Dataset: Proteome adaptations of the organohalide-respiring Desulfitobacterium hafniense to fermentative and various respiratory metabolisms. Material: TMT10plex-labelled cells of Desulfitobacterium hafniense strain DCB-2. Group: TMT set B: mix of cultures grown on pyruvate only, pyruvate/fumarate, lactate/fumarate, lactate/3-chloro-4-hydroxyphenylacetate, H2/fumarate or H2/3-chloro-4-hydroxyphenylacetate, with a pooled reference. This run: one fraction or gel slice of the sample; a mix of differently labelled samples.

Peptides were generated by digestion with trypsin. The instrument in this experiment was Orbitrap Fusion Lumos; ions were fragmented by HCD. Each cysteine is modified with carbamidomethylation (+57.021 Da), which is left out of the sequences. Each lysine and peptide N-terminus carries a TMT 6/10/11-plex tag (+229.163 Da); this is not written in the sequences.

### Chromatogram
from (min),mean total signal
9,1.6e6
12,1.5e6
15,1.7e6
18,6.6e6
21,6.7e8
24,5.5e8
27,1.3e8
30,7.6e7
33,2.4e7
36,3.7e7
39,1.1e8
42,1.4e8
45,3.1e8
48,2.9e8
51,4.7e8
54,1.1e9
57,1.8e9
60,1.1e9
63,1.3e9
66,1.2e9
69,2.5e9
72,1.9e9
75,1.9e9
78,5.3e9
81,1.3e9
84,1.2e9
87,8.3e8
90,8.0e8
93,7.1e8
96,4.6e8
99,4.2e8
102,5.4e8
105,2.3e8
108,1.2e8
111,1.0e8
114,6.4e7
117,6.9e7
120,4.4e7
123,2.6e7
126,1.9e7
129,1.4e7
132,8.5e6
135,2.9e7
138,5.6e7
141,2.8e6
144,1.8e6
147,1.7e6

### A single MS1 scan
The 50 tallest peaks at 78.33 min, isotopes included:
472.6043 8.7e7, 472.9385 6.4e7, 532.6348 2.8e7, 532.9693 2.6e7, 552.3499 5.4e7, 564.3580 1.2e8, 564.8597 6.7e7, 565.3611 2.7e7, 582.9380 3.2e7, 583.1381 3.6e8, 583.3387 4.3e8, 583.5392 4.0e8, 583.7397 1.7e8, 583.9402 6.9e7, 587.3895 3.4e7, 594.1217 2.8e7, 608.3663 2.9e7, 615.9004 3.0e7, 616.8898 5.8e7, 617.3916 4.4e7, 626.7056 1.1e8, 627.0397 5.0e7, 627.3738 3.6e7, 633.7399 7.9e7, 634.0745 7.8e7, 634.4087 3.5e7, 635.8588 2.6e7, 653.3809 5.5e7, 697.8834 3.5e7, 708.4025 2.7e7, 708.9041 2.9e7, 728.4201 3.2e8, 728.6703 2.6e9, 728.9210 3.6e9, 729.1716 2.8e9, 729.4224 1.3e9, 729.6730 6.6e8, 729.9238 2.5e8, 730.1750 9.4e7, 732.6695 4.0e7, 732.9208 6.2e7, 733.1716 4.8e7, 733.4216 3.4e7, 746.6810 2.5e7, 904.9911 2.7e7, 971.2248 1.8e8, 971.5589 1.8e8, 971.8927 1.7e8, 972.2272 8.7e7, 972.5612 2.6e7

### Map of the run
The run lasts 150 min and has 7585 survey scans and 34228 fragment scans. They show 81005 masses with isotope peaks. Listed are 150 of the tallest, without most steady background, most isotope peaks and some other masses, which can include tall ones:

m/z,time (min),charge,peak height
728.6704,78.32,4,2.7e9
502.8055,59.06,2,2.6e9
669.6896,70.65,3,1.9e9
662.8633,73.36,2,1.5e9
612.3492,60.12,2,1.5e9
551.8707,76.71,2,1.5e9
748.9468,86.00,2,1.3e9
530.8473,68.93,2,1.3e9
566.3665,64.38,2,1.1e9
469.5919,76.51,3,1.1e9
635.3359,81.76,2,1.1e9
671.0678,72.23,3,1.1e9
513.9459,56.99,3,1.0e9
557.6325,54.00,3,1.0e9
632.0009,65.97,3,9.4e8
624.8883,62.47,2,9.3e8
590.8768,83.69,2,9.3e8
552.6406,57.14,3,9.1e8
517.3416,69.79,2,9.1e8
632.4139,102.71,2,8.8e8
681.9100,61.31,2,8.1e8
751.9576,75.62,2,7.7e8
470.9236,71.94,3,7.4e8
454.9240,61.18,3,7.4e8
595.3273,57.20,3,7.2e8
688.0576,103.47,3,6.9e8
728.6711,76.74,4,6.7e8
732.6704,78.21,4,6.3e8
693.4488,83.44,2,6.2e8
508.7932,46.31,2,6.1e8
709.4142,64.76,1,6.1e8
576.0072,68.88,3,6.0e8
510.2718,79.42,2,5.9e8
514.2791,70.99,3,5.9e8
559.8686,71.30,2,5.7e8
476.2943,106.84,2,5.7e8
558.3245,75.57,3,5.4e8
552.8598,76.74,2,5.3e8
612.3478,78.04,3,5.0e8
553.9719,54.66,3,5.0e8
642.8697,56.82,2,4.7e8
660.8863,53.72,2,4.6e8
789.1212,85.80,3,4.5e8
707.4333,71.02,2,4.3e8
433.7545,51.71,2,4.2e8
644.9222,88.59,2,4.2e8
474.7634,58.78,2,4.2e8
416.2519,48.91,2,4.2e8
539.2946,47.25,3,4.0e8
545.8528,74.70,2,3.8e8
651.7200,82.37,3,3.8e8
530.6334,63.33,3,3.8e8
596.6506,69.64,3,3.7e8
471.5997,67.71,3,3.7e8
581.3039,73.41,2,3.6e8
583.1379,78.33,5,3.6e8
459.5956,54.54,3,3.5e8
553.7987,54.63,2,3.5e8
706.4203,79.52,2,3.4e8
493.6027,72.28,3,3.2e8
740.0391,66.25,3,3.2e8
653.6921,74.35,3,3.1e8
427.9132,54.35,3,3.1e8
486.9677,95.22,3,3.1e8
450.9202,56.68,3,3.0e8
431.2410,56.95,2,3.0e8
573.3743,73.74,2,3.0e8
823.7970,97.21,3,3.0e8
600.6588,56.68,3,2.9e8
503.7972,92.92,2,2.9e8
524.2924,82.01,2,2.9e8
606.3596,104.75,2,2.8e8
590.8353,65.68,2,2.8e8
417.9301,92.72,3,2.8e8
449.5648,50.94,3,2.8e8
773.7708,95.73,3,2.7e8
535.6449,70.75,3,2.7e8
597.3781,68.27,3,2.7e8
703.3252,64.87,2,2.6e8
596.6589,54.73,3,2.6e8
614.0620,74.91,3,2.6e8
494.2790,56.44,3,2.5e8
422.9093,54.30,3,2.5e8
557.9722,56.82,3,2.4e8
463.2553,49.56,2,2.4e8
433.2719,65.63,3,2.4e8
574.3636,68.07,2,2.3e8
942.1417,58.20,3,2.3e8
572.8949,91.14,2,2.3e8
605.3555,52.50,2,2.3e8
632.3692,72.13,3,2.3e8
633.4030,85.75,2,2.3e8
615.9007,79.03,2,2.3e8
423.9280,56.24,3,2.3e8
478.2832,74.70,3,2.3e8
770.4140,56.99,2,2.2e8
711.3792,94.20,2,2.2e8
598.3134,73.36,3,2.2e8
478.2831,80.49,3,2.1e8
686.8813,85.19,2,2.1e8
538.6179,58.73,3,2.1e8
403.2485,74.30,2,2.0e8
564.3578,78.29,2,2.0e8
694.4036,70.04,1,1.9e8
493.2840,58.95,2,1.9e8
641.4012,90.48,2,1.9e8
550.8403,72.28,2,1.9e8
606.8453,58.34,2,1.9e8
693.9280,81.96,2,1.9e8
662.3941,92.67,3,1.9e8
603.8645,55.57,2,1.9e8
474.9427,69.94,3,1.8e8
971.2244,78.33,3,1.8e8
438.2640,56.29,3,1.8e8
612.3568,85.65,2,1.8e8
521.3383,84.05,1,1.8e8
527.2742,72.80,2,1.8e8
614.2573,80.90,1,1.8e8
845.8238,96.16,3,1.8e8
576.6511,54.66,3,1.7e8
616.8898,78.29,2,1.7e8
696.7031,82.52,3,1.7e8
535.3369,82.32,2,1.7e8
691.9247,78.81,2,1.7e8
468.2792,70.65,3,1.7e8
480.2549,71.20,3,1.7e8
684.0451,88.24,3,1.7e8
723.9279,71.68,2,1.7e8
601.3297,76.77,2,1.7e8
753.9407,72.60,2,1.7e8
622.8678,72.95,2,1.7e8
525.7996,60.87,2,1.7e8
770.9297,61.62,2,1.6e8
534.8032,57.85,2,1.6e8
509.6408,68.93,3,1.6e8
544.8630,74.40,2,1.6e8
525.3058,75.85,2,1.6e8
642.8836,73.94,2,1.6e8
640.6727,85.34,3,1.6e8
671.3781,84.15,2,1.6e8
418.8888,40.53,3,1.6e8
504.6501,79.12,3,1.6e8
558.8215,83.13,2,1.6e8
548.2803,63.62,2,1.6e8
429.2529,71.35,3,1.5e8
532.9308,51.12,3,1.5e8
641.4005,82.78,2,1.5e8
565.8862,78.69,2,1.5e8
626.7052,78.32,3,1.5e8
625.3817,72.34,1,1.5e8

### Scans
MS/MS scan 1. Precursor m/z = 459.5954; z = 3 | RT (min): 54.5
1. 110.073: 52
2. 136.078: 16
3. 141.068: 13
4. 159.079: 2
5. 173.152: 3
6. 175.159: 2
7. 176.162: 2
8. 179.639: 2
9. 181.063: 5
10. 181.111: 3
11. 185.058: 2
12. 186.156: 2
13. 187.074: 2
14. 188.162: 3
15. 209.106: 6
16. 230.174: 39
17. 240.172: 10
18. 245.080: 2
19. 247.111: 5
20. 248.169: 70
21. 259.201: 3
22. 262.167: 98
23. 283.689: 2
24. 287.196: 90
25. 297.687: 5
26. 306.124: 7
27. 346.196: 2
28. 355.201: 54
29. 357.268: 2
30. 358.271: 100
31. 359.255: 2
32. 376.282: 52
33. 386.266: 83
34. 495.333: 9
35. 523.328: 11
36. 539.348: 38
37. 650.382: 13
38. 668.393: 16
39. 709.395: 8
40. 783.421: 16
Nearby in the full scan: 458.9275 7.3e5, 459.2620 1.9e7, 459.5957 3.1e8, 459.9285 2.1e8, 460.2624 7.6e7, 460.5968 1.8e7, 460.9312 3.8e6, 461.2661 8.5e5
Suggested sequence: GVHADEYK [0.99]
Peaks accounted for:
  110.073 immonium H
  136.078 immonium Y
  159.079 int. AD-CO
  181.111 int. HA-CO
  187.074 int. AD
  209.106 int. HA
  230.174 whole tag
  245.080 int. DE
  259.201 a1
  262.167 b3++
  287.196 b1
  297.687 b4++
  346.196 b5-H2O++
  355.201 b5++
  358.271 a2
  359.255 y1-NH3
  376.282 y1
  386.266 b2
  495.333 a3
  523.328 b3
  539.348 y2
  650.382 y3-H2O
  668.393 y3
  709.395 b5
  783.421 y4

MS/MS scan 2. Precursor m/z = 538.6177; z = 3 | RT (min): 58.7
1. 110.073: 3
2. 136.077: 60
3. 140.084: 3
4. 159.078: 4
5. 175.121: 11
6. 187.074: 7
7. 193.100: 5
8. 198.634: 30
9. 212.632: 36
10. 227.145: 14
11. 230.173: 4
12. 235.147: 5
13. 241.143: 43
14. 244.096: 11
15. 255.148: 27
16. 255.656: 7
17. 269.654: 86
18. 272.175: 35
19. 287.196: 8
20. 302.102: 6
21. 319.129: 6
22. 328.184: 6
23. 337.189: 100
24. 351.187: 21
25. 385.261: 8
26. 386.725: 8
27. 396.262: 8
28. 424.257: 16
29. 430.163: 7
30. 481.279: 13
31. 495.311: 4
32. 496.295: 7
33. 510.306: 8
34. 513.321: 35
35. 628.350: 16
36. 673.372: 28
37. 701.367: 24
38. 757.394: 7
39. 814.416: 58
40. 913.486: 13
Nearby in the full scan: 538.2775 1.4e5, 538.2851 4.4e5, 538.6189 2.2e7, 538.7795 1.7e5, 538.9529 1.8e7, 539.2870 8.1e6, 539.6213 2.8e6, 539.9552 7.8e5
Suggested sequence: GHGGYVGEDQIPR [0.99]
Peaks accounted for:
  110.073 immonium H
  136.077 immonium Y
  159.078 int. GE-CO
  175.121 y1
  187.074 int. GE
  212.632 b2++
  230.173 whole tag
  241.143 b3++
  244.096 int. DQ
  255.148 y2-NH3
  269.654 b4++
  272.175 y2
  287.196 b1
  302.102 int. GED
  351.187 b5++
  385.261 y3
  396.262 a2
  424.257 b2
  430.163 int. GEDQ
  481.279 b3
  495.311 y4-H2O
  496.295 y4-NH3
  513.321 y4
  628.350 y5
  673.372 a5
  701.367 b5
  757.394 y6
  814.416 y7
  913.486 y8

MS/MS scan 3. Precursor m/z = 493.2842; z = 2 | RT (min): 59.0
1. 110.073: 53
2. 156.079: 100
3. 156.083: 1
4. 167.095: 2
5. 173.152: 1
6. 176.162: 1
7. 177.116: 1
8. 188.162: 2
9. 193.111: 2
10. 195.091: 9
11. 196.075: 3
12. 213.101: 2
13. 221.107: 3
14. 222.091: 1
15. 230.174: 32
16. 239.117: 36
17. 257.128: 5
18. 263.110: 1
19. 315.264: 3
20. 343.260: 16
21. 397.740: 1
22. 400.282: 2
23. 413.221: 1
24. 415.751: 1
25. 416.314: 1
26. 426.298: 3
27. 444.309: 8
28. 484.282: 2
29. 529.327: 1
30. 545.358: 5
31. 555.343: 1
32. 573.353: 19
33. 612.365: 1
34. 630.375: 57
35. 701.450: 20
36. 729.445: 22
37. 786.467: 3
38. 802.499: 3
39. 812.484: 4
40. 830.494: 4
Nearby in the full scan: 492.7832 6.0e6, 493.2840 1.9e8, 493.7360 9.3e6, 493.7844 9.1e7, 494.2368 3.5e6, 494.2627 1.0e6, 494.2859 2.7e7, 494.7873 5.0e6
Suggested sequence: ITEGVTH [0.99]
Peaks accounted for:
  110.073 immonium H
  156.079 y1
  230.174 whole tag
  239.117 y2-H2O
  257.128 y2
  315.264 a1
  343.260 b1
  413.221 y4
  416.314 a2
  426.298 b2-H2O
  444.309 b2
  484.282 p-H2O++
  545.358 a3
  555.343 b3-H2O
  573.353 b3
  612.365 b4-H2O
  630.375 b4
  701.450 a5
  729.445 b5
  802.499 a6
  812.484 b6-H2O
  830.494 b6

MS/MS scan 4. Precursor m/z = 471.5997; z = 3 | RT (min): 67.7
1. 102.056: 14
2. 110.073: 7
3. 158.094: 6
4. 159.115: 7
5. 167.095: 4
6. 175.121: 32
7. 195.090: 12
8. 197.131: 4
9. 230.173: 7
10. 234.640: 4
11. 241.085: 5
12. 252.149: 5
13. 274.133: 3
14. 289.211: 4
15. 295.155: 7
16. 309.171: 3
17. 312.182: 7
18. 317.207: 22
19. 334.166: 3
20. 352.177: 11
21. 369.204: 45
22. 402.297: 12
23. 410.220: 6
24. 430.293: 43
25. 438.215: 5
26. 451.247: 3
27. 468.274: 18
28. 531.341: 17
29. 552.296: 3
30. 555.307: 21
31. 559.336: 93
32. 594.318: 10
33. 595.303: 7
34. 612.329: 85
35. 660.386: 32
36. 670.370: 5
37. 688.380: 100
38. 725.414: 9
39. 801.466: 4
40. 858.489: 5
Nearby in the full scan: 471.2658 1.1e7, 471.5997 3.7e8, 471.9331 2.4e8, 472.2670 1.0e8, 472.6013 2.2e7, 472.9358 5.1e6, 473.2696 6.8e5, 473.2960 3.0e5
Suggested sequence: SLEEIGSVGHR [0.99]
Peaks accounted for:
  102.056 immonium E
  110.073 immonium H
  158.094 y1-NH3
  167.095 int. GH-CO
  175.121 y1
  195.090 int. GH
  230.173 whole tag
  234.640 y4++
  289.211 a1
  295.155 y2-NH3
  312.182 y2
  317.207 b1
  352.177 y3-NH3
  369.204 y3
  402.297 a2
  430.293 b2
  451.247 y4-NH3
  468.274 y4
  531.341 a3
  555.307 y5
  559.336 b3
  594.318 y6-H2O
  595.303 y6-NH3
  612.329 y6
  660.386 a4
  670.370 b4-H2O
  688.380 b4
  725.414 y7
  801.466 b5
  858.489 b6

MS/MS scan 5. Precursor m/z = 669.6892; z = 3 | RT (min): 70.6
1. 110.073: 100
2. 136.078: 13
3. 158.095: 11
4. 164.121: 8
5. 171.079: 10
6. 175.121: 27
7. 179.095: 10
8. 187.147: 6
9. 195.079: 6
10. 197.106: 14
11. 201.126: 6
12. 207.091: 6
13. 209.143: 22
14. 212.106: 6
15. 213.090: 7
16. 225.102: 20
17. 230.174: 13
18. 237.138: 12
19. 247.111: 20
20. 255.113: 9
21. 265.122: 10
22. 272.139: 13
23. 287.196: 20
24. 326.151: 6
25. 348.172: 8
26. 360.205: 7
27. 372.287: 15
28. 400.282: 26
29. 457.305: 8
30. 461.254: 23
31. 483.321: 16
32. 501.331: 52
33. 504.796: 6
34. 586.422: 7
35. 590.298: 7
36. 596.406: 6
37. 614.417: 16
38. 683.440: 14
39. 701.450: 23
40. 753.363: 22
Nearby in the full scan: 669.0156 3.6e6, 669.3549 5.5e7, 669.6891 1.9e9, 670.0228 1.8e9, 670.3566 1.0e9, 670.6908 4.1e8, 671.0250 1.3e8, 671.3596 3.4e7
Suggested sequence: GITISTSHVEYETANR [0.99]
Peaks accounted for:
  110.073 immonium H
  136.078 immonium Y
  158.095 y1-NH3
  175.121 y1
  197.106 int. SH-CO
  201.126 int. IS
  207.091 int. SH-H2O
  209.143 int. HV-CO
  225.102 int. SH
  230.174 whole tag
  237.138 int. HV
  272.139 y2-NH3
  287.196 b1
  326.151 int. TSH
  360.205 y3
  372.287 a2
  400.282 b2
  461.254 y4
  483.321 b3-H2O
  501.331 b3
  504.796 b8-H2O++
  586.422 a4
  590.298 y5
  596.406 b4-H2O
  614.417 b4
  683.440 b5-H2O
  701.450 b5
  753.363 y6

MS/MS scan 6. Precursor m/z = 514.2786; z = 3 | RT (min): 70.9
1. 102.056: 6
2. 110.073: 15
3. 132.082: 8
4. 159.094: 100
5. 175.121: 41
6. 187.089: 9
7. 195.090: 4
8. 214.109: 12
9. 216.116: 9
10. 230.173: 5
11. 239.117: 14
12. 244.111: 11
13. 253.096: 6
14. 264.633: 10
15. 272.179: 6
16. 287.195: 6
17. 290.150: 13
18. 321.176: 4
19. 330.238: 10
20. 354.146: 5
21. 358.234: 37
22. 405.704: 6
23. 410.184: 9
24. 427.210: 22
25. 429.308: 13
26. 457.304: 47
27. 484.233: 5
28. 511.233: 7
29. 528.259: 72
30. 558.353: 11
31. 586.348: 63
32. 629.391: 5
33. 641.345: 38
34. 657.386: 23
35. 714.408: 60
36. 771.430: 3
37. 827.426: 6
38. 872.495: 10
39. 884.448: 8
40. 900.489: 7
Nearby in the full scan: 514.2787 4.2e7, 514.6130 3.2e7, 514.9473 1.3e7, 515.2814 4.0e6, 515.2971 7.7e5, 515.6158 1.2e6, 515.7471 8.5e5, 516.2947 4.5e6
Suggested sequence: GAVEAGWITHDR [0.99]
Peaks accounted for:
  102.056 immonium E
  110.073 immonium H
  159.094 immonium W
  175.121 y1
  214.109 y3++
  216.116 int. GW-CO
  230.173 whole tag
  239.117 int. TH
  244.111 int. GW
  253.096 int. HD
  264.633 y4++
  287.195 b1
  290.150 y2
  321.176 y5++
  330.238 a2
  354.146 int. THD
  358.234 b2
  405.704 y6-NH3++
  410.184 y3-NH3
  427.210 y3
  429.308 a3
  457.304 b3
  511.233 y4-NH3
  528.259 y4
  558.353 a4
  586.348 b4
  629.391 a5
  641.345 y5
  657.386 b5
  714.408 b6
  827.426 y6
  872.495 a7
  884.448 y7
  900.489 b7

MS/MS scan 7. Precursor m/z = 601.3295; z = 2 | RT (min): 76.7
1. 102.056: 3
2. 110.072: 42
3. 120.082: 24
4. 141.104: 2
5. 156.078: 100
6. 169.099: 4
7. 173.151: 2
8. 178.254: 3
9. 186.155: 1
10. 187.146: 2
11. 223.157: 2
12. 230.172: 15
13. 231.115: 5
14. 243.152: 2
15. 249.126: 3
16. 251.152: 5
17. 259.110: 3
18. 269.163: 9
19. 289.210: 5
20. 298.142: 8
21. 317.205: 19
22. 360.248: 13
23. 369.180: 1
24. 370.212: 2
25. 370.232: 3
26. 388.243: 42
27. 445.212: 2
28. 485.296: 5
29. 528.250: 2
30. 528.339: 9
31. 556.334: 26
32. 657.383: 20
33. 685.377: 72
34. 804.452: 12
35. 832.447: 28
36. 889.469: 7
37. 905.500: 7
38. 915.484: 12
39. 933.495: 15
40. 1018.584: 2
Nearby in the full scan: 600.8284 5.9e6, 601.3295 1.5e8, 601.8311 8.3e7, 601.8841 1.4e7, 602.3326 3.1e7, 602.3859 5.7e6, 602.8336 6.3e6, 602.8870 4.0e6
Suggested sequence: SAPAEFTLH [0.99]
Peaks accounted for:
  102.056 immonium E
  110.072 immonium H
  120.082 immonium F
  141.104 int. AP-CO
  156.078 y1
  169.099 int. AP
  230.172 whole tag
  231.115 int. FT-H2O
  249.126 int. FT
  251.152 y2-H2O
  269.163 y2
  289.210 a1
  298.142 int. PAE
  317.205 b1
  360.248 a2
  369.180 int. APAE
  370.212 y3
  370.232 b2-H2O
  388.243 b2
  445.212 int. PAEF
  485.296 b3
  528.339 a4
  556.334 b4
  657.383 a5
  685.377 b5
  804.452 a6
  832.447 b6
  905.500 a7
  915.484 b7-H2O
  933.495 b7

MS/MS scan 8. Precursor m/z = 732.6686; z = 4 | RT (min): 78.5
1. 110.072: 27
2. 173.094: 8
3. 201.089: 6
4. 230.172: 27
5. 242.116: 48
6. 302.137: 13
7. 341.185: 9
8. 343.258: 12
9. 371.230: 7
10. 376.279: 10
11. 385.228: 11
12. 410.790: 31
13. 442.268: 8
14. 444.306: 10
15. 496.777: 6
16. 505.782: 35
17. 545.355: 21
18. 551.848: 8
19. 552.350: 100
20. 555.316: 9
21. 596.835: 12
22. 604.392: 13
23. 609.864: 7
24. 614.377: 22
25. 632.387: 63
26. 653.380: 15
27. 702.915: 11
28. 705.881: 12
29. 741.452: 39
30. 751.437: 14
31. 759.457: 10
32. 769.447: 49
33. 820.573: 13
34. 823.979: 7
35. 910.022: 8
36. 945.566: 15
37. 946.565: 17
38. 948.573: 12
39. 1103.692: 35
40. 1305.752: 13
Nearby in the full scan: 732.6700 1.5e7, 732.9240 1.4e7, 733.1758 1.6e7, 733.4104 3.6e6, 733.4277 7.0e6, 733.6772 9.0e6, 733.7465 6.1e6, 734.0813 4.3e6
Suggested sequence: LTTSHP[Oxidation]QVTAELVSDPADSKK [0.75]
Peaks accounted for:
  110.072 immonium H
  173.094 int. TA
  201.089 int. AE
  230.172 whole tag
  242.116 int. P[Oxidation]Q
  302.137 int. TAE
  341.185 int. P[Oxidation]QV
  343.258 b1
  376.279 y1
  385.228 b5++
  410.790 y3++
  444.306 b2
  496.777 b7-H2O++
  505.782 b7++
  545.355 b3
  552.350 y6++
  555.316 b8++
  596.835 b9-H2O++
  604.392 a4
  609.864 y7++
  614.377 b4-H2O
  632.387 b4
  653.380 y8++
  702.915 y9++
  705.881 b11++
  741.452 a5
  751.437 b5-H2O
  759.457 y10++
  769.447 b5
  820.573 y3
  823.979 y11++
  910.022 y13++
  1103.692 y6
  1305.752 y8

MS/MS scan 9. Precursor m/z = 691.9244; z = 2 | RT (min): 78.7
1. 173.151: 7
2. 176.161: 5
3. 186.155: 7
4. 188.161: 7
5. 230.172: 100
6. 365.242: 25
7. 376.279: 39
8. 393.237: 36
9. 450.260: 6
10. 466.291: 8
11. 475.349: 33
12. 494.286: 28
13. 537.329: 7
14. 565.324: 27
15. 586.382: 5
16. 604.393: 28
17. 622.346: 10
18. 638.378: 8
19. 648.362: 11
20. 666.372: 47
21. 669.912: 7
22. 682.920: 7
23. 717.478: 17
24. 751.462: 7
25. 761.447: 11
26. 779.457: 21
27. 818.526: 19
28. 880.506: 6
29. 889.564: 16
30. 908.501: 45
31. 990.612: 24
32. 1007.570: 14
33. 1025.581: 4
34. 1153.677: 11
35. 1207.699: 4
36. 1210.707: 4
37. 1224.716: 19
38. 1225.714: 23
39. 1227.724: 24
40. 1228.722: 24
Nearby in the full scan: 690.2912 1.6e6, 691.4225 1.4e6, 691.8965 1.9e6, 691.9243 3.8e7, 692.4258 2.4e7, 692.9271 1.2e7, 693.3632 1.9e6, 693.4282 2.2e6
Suggested sequence: YTATIEVK [0.99]
Peaks accounted for:
  230.172 whole tag
  365.242 a1
  376.279 y1
  393.237 b1
  466.291 a2
  475.349 y2
  494.286 b2
  537.329 a3
  565.324 b3
  586.382 y3-H2O
  604.393 y3
  638.378 a4
  648.362 b4-H2O
  666.372 b4
  682.920 p-H2O++
  717.478 y4
  751.462 a5
  761.447 b5-H2O
  779.457 b5
  818.526 y5
  880.506 a6
  889.564 y6
  908.501 b6
  990.612 y7
  1007.570 b7

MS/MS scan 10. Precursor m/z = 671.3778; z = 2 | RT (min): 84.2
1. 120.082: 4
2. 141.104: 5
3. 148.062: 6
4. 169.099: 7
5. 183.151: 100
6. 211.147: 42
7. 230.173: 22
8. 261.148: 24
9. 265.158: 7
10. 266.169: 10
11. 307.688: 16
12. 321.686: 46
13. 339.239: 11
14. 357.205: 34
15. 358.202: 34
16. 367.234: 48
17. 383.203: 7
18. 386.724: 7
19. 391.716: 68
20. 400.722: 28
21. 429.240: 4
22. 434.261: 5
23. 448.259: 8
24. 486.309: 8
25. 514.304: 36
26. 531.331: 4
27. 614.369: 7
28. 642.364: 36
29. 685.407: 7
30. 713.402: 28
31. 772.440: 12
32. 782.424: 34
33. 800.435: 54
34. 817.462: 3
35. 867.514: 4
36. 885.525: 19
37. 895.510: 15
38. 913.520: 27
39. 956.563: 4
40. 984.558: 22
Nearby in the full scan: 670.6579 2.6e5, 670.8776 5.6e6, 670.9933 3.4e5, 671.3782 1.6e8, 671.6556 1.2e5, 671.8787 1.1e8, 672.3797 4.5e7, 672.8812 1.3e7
Suggested sequence: HFQASLAPIE [0.99]
Peaks accounted for:
  120.082 immonium F
  141.104 int. AP-CO
  148.062 y1
  169.099 int. AP
  183.151 int. PI-CO
  211.147 int. PI
  230.173 whole tag
  261.148 y2
  339.239 a1
  358.202 y3
  367.234 b1
  391.716 b5-H2O++
  400.722 b5++
  429.240 y4
  448.259 b6-H2O++
  486.309 a2
  514.304 b2
  614.369 a3
  642.364 b3
  685.407 a4
  713.402 b4
  772.440 a5
  782.424 b5-H2O
  800.435 b5
  885.525 a6
  895.510 b6-H2O
  913.520 b6
  956.563 a7
  984.558 b7

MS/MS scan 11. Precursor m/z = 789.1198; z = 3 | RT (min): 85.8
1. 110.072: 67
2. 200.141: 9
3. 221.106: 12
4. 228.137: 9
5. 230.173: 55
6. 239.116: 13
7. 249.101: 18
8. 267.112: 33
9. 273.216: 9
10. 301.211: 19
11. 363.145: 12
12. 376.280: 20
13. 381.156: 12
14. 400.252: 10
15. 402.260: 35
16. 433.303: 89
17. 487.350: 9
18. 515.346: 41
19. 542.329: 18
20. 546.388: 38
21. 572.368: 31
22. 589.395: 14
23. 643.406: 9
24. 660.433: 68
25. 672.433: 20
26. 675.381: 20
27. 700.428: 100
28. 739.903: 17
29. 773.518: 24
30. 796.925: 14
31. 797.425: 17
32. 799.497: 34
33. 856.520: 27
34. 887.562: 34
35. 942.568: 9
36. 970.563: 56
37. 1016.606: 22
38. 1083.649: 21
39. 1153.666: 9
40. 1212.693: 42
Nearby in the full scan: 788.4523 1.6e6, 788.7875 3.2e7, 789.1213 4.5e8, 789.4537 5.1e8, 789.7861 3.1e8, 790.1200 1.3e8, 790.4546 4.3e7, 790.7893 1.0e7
Suggested sequence: ATIGQVGNLEHENINIGK [0.99]
Peaks accounted for:
  110.072 immonium H
  200.141 int. QV-CO
  228.137 int. QV
  230.173 whole tag
  239.116 int. EH-CO
  249.101 int. EH-H2O
  267.112 int. EH
  273.216 a1
  301.211 b1
  363.145 int. HEN-H2O
  376.280 y1
  381.156 int. HEN
  402.260 b2
  433.303 y2
  487.350 a3
  515.346 b3
  546.388 y3
  572.368 b4
  643.406 y4-NH3
  660.433 y4
  672.433 a5
  675.381 b11++
  700.428 b5
  739.903 b12++
  773.518 y5
  796.925 b13++
  797.425 b13++ 13C
  799.497 b6
  856.520 b7
  887.562 y6
  942.568 a8
  970.563 b8
  1016.606 y7
  1083.649 b9
  1153.666 y8
  1212.693 b10

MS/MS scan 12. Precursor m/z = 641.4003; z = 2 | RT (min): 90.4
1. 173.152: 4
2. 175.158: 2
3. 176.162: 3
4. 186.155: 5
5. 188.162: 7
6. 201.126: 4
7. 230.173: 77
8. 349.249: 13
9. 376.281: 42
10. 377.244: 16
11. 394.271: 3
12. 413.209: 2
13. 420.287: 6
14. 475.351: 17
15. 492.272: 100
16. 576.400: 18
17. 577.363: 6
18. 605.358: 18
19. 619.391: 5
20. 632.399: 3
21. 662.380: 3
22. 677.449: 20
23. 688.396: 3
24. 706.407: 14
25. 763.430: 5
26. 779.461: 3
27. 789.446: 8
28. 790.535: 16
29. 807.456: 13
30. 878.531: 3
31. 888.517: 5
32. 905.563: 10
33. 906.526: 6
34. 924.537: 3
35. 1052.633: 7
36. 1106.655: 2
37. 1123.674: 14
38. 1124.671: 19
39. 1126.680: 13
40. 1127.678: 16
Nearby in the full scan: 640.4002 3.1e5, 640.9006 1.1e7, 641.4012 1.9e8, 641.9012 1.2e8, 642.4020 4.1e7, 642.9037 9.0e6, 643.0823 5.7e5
Suggested sequence: FDITTVK [0.99]
Peaks accounted for:
  201.126 int. TV
  230.173 whole tag
  349.249 a1
  376.281 y1
  377.244 b1
  475.351 y2
  492.272 b2
  576.400 y3
  577.363 a3
  605.358 b3
  632.399 p-H2O++
  677.449 y4
  688.396 b4-H2O
  706.407 b4
  779.461 a5
  789.446 b5-H2O
  790.535 y5
  807.456 b5
  878.531 a6
  888.517 b6-H2O
  905.563 y6
  906.526 b6

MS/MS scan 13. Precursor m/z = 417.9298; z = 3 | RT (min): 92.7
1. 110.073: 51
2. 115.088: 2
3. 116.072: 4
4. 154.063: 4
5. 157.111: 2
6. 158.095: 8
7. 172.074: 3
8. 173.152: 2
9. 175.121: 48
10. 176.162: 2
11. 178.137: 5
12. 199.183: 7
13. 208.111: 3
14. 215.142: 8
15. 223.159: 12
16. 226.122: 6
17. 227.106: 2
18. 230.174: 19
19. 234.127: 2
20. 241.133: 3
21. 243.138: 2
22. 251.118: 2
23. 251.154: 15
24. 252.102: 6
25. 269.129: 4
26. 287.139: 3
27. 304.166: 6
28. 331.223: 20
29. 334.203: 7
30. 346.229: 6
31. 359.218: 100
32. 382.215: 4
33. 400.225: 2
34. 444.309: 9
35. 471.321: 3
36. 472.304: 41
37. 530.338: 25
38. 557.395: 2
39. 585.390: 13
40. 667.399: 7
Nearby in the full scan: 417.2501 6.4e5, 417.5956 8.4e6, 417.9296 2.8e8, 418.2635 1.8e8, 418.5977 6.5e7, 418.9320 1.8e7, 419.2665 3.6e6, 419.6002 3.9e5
Suggested sequence: ELLHLLER [0.99]
Peaks accounted for:
  110.073 immonium H
  157.111 y1-H2O
  158.095 y1-NH3
  175.121 y1
  215.142 int. LE-CO
  223.159 int. LH-CO
  230.174 whole tag
  243.138 int. LE
  251.154 int. LH
  287.139 y2-NH3
  304.166 y2
  331.223 a1
  334.203 y5++
  359.218 b1
  400.225 y3-NH3
  444.309 a2
  472.304 b2
  530.338 y4
  557.395 a3
  585.390 b3
  667.399 y5

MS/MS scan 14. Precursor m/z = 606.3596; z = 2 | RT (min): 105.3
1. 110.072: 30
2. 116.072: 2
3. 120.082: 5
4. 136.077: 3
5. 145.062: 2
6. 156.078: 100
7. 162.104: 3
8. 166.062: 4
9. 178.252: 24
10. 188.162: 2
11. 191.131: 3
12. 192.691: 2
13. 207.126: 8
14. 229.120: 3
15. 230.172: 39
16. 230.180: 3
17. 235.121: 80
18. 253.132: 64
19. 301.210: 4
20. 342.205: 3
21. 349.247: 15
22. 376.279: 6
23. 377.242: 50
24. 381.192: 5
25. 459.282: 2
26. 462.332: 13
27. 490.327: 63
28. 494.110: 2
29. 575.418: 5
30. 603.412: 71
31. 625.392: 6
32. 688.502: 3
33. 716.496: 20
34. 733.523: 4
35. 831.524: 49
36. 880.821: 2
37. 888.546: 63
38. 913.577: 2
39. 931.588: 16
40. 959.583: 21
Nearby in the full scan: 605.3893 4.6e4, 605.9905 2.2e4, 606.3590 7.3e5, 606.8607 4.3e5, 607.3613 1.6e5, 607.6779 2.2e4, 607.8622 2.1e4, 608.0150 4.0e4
Suggested sequence: FILLDGAPH [0.99]
Peaks accounted for:
  110.072 immonium H
  120.082 immonium F
  156.078 y1
  229.120 int. LD
  230.172 whole tag
  235.121 y2-H2O
  253.132 y2
  342.205 int. LLD
  349.247 a1
  377.242 b1
  381.192 y4
  462.332 a2
  490.327 b2
  575.418 a3
  603.412 b3
  688.502 a4
  716.496 b4
  831.524 b5
  888.546 b6
  931.588 a7
  959.583 b7

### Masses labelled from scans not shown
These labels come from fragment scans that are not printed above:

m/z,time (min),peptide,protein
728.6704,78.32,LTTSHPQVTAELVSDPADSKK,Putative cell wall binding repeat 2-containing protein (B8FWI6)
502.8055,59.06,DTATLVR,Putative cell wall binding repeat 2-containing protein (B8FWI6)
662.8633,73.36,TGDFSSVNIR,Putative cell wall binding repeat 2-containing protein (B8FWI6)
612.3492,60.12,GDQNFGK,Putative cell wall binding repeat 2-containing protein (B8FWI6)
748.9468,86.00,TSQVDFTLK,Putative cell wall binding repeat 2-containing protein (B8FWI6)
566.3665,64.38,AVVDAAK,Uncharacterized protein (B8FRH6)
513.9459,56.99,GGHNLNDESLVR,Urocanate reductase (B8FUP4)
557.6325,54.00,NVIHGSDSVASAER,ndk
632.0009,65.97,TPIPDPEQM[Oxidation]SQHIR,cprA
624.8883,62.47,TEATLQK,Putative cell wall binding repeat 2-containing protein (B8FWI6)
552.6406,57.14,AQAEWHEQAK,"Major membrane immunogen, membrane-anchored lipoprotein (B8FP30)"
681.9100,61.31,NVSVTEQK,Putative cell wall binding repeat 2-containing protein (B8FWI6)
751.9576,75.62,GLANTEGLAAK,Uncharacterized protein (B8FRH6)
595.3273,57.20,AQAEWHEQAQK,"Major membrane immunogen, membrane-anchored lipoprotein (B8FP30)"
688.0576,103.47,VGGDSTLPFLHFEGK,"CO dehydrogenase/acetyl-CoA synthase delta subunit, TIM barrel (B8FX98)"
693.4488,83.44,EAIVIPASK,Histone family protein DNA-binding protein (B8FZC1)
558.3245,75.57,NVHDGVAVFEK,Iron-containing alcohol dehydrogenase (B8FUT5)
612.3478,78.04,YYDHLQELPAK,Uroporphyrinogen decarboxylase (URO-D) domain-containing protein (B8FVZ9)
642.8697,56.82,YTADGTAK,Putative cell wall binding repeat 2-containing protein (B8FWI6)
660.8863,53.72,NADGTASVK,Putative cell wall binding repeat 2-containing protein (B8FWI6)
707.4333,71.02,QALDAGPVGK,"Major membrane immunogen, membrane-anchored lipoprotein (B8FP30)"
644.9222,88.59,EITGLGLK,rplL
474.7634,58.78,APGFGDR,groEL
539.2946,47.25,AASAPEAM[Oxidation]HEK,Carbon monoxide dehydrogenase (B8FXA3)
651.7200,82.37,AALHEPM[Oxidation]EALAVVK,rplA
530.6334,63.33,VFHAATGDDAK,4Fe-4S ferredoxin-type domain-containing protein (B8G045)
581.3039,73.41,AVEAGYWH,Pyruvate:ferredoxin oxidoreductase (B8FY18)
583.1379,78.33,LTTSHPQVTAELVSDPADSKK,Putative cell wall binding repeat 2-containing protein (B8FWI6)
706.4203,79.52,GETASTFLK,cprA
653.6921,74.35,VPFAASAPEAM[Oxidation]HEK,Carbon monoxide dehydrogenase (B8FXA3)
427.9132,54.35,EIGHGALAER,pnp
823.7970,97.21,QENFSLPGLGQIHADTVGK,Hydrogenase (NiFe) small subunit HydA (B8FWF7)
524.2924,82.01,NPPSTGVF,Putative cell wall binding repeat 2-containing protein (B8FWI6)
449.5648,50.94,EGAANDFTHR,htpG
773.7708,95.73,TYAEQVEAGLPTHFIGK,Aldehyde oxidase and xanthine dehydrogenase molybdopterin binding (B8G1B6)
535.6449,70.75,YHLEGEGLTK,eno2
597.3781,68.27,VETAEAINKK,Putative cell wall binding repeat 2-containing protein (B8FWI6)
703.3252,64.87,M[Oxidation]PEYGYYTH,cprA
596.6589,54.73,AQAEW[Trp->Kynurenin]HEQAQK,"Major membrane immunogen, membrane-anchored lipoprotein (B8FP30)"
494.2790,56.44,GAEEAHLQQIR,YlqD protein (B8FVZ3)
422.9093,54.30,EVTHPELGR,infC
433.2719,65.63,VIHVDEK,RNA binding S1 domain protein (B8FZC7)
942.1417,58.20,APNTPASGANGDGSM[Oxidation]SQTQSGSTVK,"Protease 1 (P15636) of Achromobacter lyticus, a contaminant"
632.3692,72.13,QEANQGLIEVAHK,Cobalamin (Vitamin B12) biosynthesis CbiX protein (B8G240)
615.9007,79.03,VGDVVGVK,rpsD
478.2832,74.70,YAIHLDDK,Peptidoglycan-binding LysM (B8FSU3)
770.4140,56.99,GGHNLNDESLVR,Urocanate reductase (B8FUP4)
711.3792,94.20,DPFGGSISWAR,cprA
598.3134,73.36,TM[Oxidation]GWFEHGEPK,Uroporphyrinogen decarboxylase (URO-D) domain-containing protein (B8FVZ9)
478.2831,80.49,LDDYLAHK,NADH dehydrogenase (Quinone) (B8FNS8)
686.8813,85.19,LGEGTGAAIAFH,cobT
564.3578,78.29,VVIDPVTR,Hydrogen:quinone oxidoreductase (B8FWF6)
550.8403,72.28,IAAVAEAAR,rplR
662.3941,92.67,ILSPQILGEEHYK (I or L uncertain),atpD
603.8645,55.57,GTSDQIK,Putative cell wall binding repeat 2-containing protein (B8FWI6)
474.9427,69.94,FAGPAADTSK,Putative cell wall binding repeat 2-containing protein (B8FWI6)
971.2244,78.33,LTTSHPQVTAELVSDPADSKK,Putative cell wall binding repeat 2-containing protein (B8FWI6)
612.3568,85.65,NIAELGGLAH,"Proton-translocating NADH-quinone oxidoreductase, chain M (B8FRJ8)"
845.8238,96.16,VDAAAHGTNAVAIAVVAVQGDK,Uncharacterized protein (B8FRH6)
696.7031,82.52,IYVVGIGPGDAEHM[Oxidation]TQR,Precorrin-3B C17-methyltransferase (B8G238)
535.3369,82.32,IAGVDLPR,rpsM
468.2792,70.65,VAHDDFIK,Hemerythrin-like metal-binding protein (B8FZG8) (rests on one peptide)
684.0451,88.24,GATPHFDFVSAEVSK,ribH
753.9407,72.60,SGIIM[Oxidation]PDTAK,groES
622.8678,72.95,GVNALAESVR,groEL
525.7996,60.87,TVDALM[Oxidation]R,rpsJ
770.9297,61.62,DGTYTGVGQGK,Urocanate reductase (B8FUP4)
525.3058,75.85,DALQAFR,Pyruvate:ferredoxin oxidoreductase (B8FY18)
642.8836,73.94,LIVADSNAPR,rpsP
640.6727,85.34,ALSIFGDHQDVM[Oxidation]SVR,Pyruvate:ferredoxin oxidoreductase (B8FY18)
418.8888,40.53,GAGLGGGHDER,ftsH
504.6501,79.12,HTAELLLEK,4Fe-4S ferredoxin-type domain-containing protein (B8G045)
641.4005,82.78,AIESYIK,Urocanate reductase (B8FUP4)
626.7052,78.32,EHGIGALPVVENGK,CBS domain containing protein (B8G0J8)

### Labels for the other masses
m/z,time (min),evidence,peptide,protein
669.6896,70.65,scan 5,GITISTSHVEYETANR,tuf
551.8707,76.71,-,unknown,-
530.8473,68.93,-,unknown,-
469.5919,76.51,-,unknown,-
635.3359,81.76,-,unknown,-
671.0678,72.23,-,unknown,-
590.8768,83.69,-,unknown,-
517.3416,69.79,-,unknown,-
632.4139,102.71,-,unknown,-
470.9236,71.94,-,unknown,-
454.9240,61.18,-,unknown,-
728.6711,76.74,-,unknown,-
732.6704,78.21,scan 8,LTTSHP[Oxidation]QVTAELVSDPADSKK (uncertain),"Putative cell wall binding repeat 2-containing protein (B8FWI6), if the peptide is right"
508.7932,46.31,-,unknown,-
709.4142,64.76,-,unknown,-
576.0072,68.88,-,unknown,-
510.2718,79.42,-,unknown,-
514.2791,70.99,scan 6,GAVEAGWITHDR,Electron transfer flavoprotein alpha/beta-subunit (B8FX80)
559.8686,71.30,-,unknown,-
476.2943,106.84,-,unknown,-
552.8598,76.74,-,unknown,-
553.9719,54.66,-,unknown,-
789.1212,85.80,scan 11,ATIGQVGNLEHENINIGK,rplB
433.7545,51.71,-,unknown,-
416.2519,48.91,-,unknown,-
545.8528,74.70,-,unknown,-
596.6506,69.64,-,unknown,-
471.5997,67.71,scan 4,SLEEIGSVGHR,ackA
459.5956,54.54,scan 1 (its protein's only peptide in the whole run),GVHADEYK,Polysulphide reductase NrfD (B8G2M7) (rests on one peptide)
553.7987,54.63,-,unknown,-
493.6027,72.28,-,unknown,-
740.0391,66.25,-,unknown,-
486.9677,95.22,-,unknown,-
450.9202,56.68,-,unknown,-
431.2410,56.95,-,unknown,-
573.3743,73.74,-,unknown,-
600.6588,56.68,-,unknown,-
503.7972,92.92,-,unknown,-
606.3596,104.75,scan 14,FILLDGAPH,Basic membrane lipoprotein (B8FSS9)
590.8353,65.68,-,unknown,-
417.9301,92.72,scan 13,ELLHLLER,"Sulfite reductase, dissimilatory-type alpha subunit (B8G0Q1)"
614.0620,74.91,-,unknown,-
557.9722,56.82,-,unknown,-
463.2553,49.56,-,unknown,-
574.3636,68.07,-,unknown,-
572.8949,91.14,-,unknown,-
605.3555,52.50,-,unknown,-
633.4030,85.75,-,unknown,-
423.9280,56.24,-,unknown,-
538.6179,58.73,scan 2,GHGGYVGEDQIPR,menB
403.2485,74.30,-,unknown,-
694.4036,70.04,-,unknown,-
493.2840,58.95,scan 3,ITEGVTH,Hydrogen:quinone oxidoreductase (B8FWF6)
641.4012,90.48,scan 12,FDITTVK,Pyruvate:ferredoxin oxidoreductase (B8FY18)
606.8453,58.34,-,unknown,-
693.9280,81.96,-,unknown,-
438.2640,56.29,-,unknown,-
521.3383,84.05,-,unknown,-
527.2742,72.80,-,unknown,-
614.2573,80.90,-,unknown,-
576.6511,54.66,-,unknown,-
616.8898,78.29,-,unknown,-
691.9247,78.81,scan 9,YTATIEVK,"Major membrane immunogen, membrane-anchored lipoprotein (B8FP30)"
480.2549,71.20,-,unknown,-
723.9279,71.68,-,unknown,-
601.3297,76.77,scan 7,SAPAEFTLH,mtgB
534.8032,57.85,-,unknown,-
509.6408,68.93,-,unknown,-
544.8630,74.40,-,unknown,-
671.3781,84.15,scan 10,HFQASLAPIE,tnaA
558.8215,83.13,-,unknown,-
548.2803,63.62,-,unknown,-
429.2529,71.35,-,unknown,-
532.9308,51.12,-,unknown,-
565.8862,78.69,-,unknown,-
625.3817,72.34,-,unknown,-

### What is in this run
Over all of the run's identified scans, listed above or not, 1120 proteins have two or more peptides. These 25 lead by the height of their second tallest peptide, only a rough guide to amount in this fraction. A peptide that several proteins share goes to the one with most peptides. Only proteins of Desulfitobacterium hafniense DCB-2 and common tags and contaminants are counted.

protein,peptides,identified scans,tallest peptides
"Putative cell wall binding repeat 2-containing protein (Dhaf_4483, B8FWI6)",68,144,2.7e9 2.6e9 1.5e9
"Uncharacterized protein (Dhaf_3720, B8FRH6)",17,32,1.1e9 7.7e8 1.8e8
"Major membrane immunogen, membrane-anchored lipoprotein (Dhaf_1503, B8FP30)",16,65,9.1e8 7.2e8 4.3e8
"3-chloro-4-hydroxyphenylacetate reductive dehalogenase (cprA, P81594)",21,54,9.4e8 3.4e8 2.6e8
"Carbon monoxide dehydrogenase (Dhaf_2798, B8FXA3)",22,40,4.0e8 3.1e8 9.1e7
"Uroporphyrinogen decarboxylase (URO-D) domain-containing protein (Dhaf_0721, B8FVZ9)",12,26,5.0e8 2.2e8 3.3e7
"Pyruvate:ferredoxin oxidoreductase (Dhaf_0054, B8FY18)",48,81,3.6e8 1.9e8 1.6e8
"Hydrogen:quinone oxidoreductase (Dhaf_2742, B8FWF6)",24,41,2.0e8 1.9e8 1.2e8
"Chaperonin GroEL (groEL, B8FNT7)",10,17,4.2e8 1.7e8 1.3e8
"Urocanate reductase (Dhaf_4309, B8FUP4)",22,42,2.2e8 1.6e8 1.5e8
"4Fe-4S ferredoxin-type domain-containing protein (Dhaf_3083, B8G045)",13,22,3.8e8 1.6e8 1.5e8
"Nicotinate-nucleotide--dimethylbenzimidazole phosphoribosyltransferase (cobT, B8G2F3)",17,28,2.1e8 1.4e8 5.0e7
"Reductive dehalogenase (Dhaf_0713, B8FVZ1)",15,19,1.5e8 1.4e8 3.0e7
"Acetate kinase (ackA, B8FRT2)",9,13,3.7e8 1.3e8 7.7e6
"Peptidoglycan-binding LysM (Dhaf_2242, B8FSR2)",23,33,1.2e8 1.2e8 5.7e7
"CO dehydrogenase/acetyl-CoA synthase delta subunit, TIM barrel (Dhaf_2793, B8FX98)",11,18,6.9e8 1.2e8 6.2e7
"Small ribosomal subunit protein uS4 (rpsD, B8G1Z3)",11,11,2.3e8 1.2e8 7.6e7
"Large ribosomal subunit protein uL10 (rplJ, B8G1V2)",11,16,1.1e8 1.1e8 7.8e7
"ATP-dependent zinc metalloprotease FtsH (ftsH, B8FZD0)",9,15,1.6e8 1.1e8 8.8e6
"Rhodanese domain protein (Dhaf_1513, B8FP40)",8,10,1.2e8 1.1e8 9.1e7
"Protein translocase subunit SecA (secA, Q24MT3)",16,31,1.3e8 1.0e8 2.3e7
"Elongation factor Tu (tuf, B8G1W4)",25,45,1.9e9 9.9e7 8.1e7
"Large ribosomal subunit protein uL2 (rplB, B8G1W9)",9,17,4.5e8 9.8e7 1.6e7
"Rubrerythrin (Dhaf_0382, B8G1S6)",8,16,1.1e8 9.8e7 1.9e7
"Rubrerythrin (Dhaf_2295, B8FT92)",6,12,1.4e8 9.8e7 9.5e7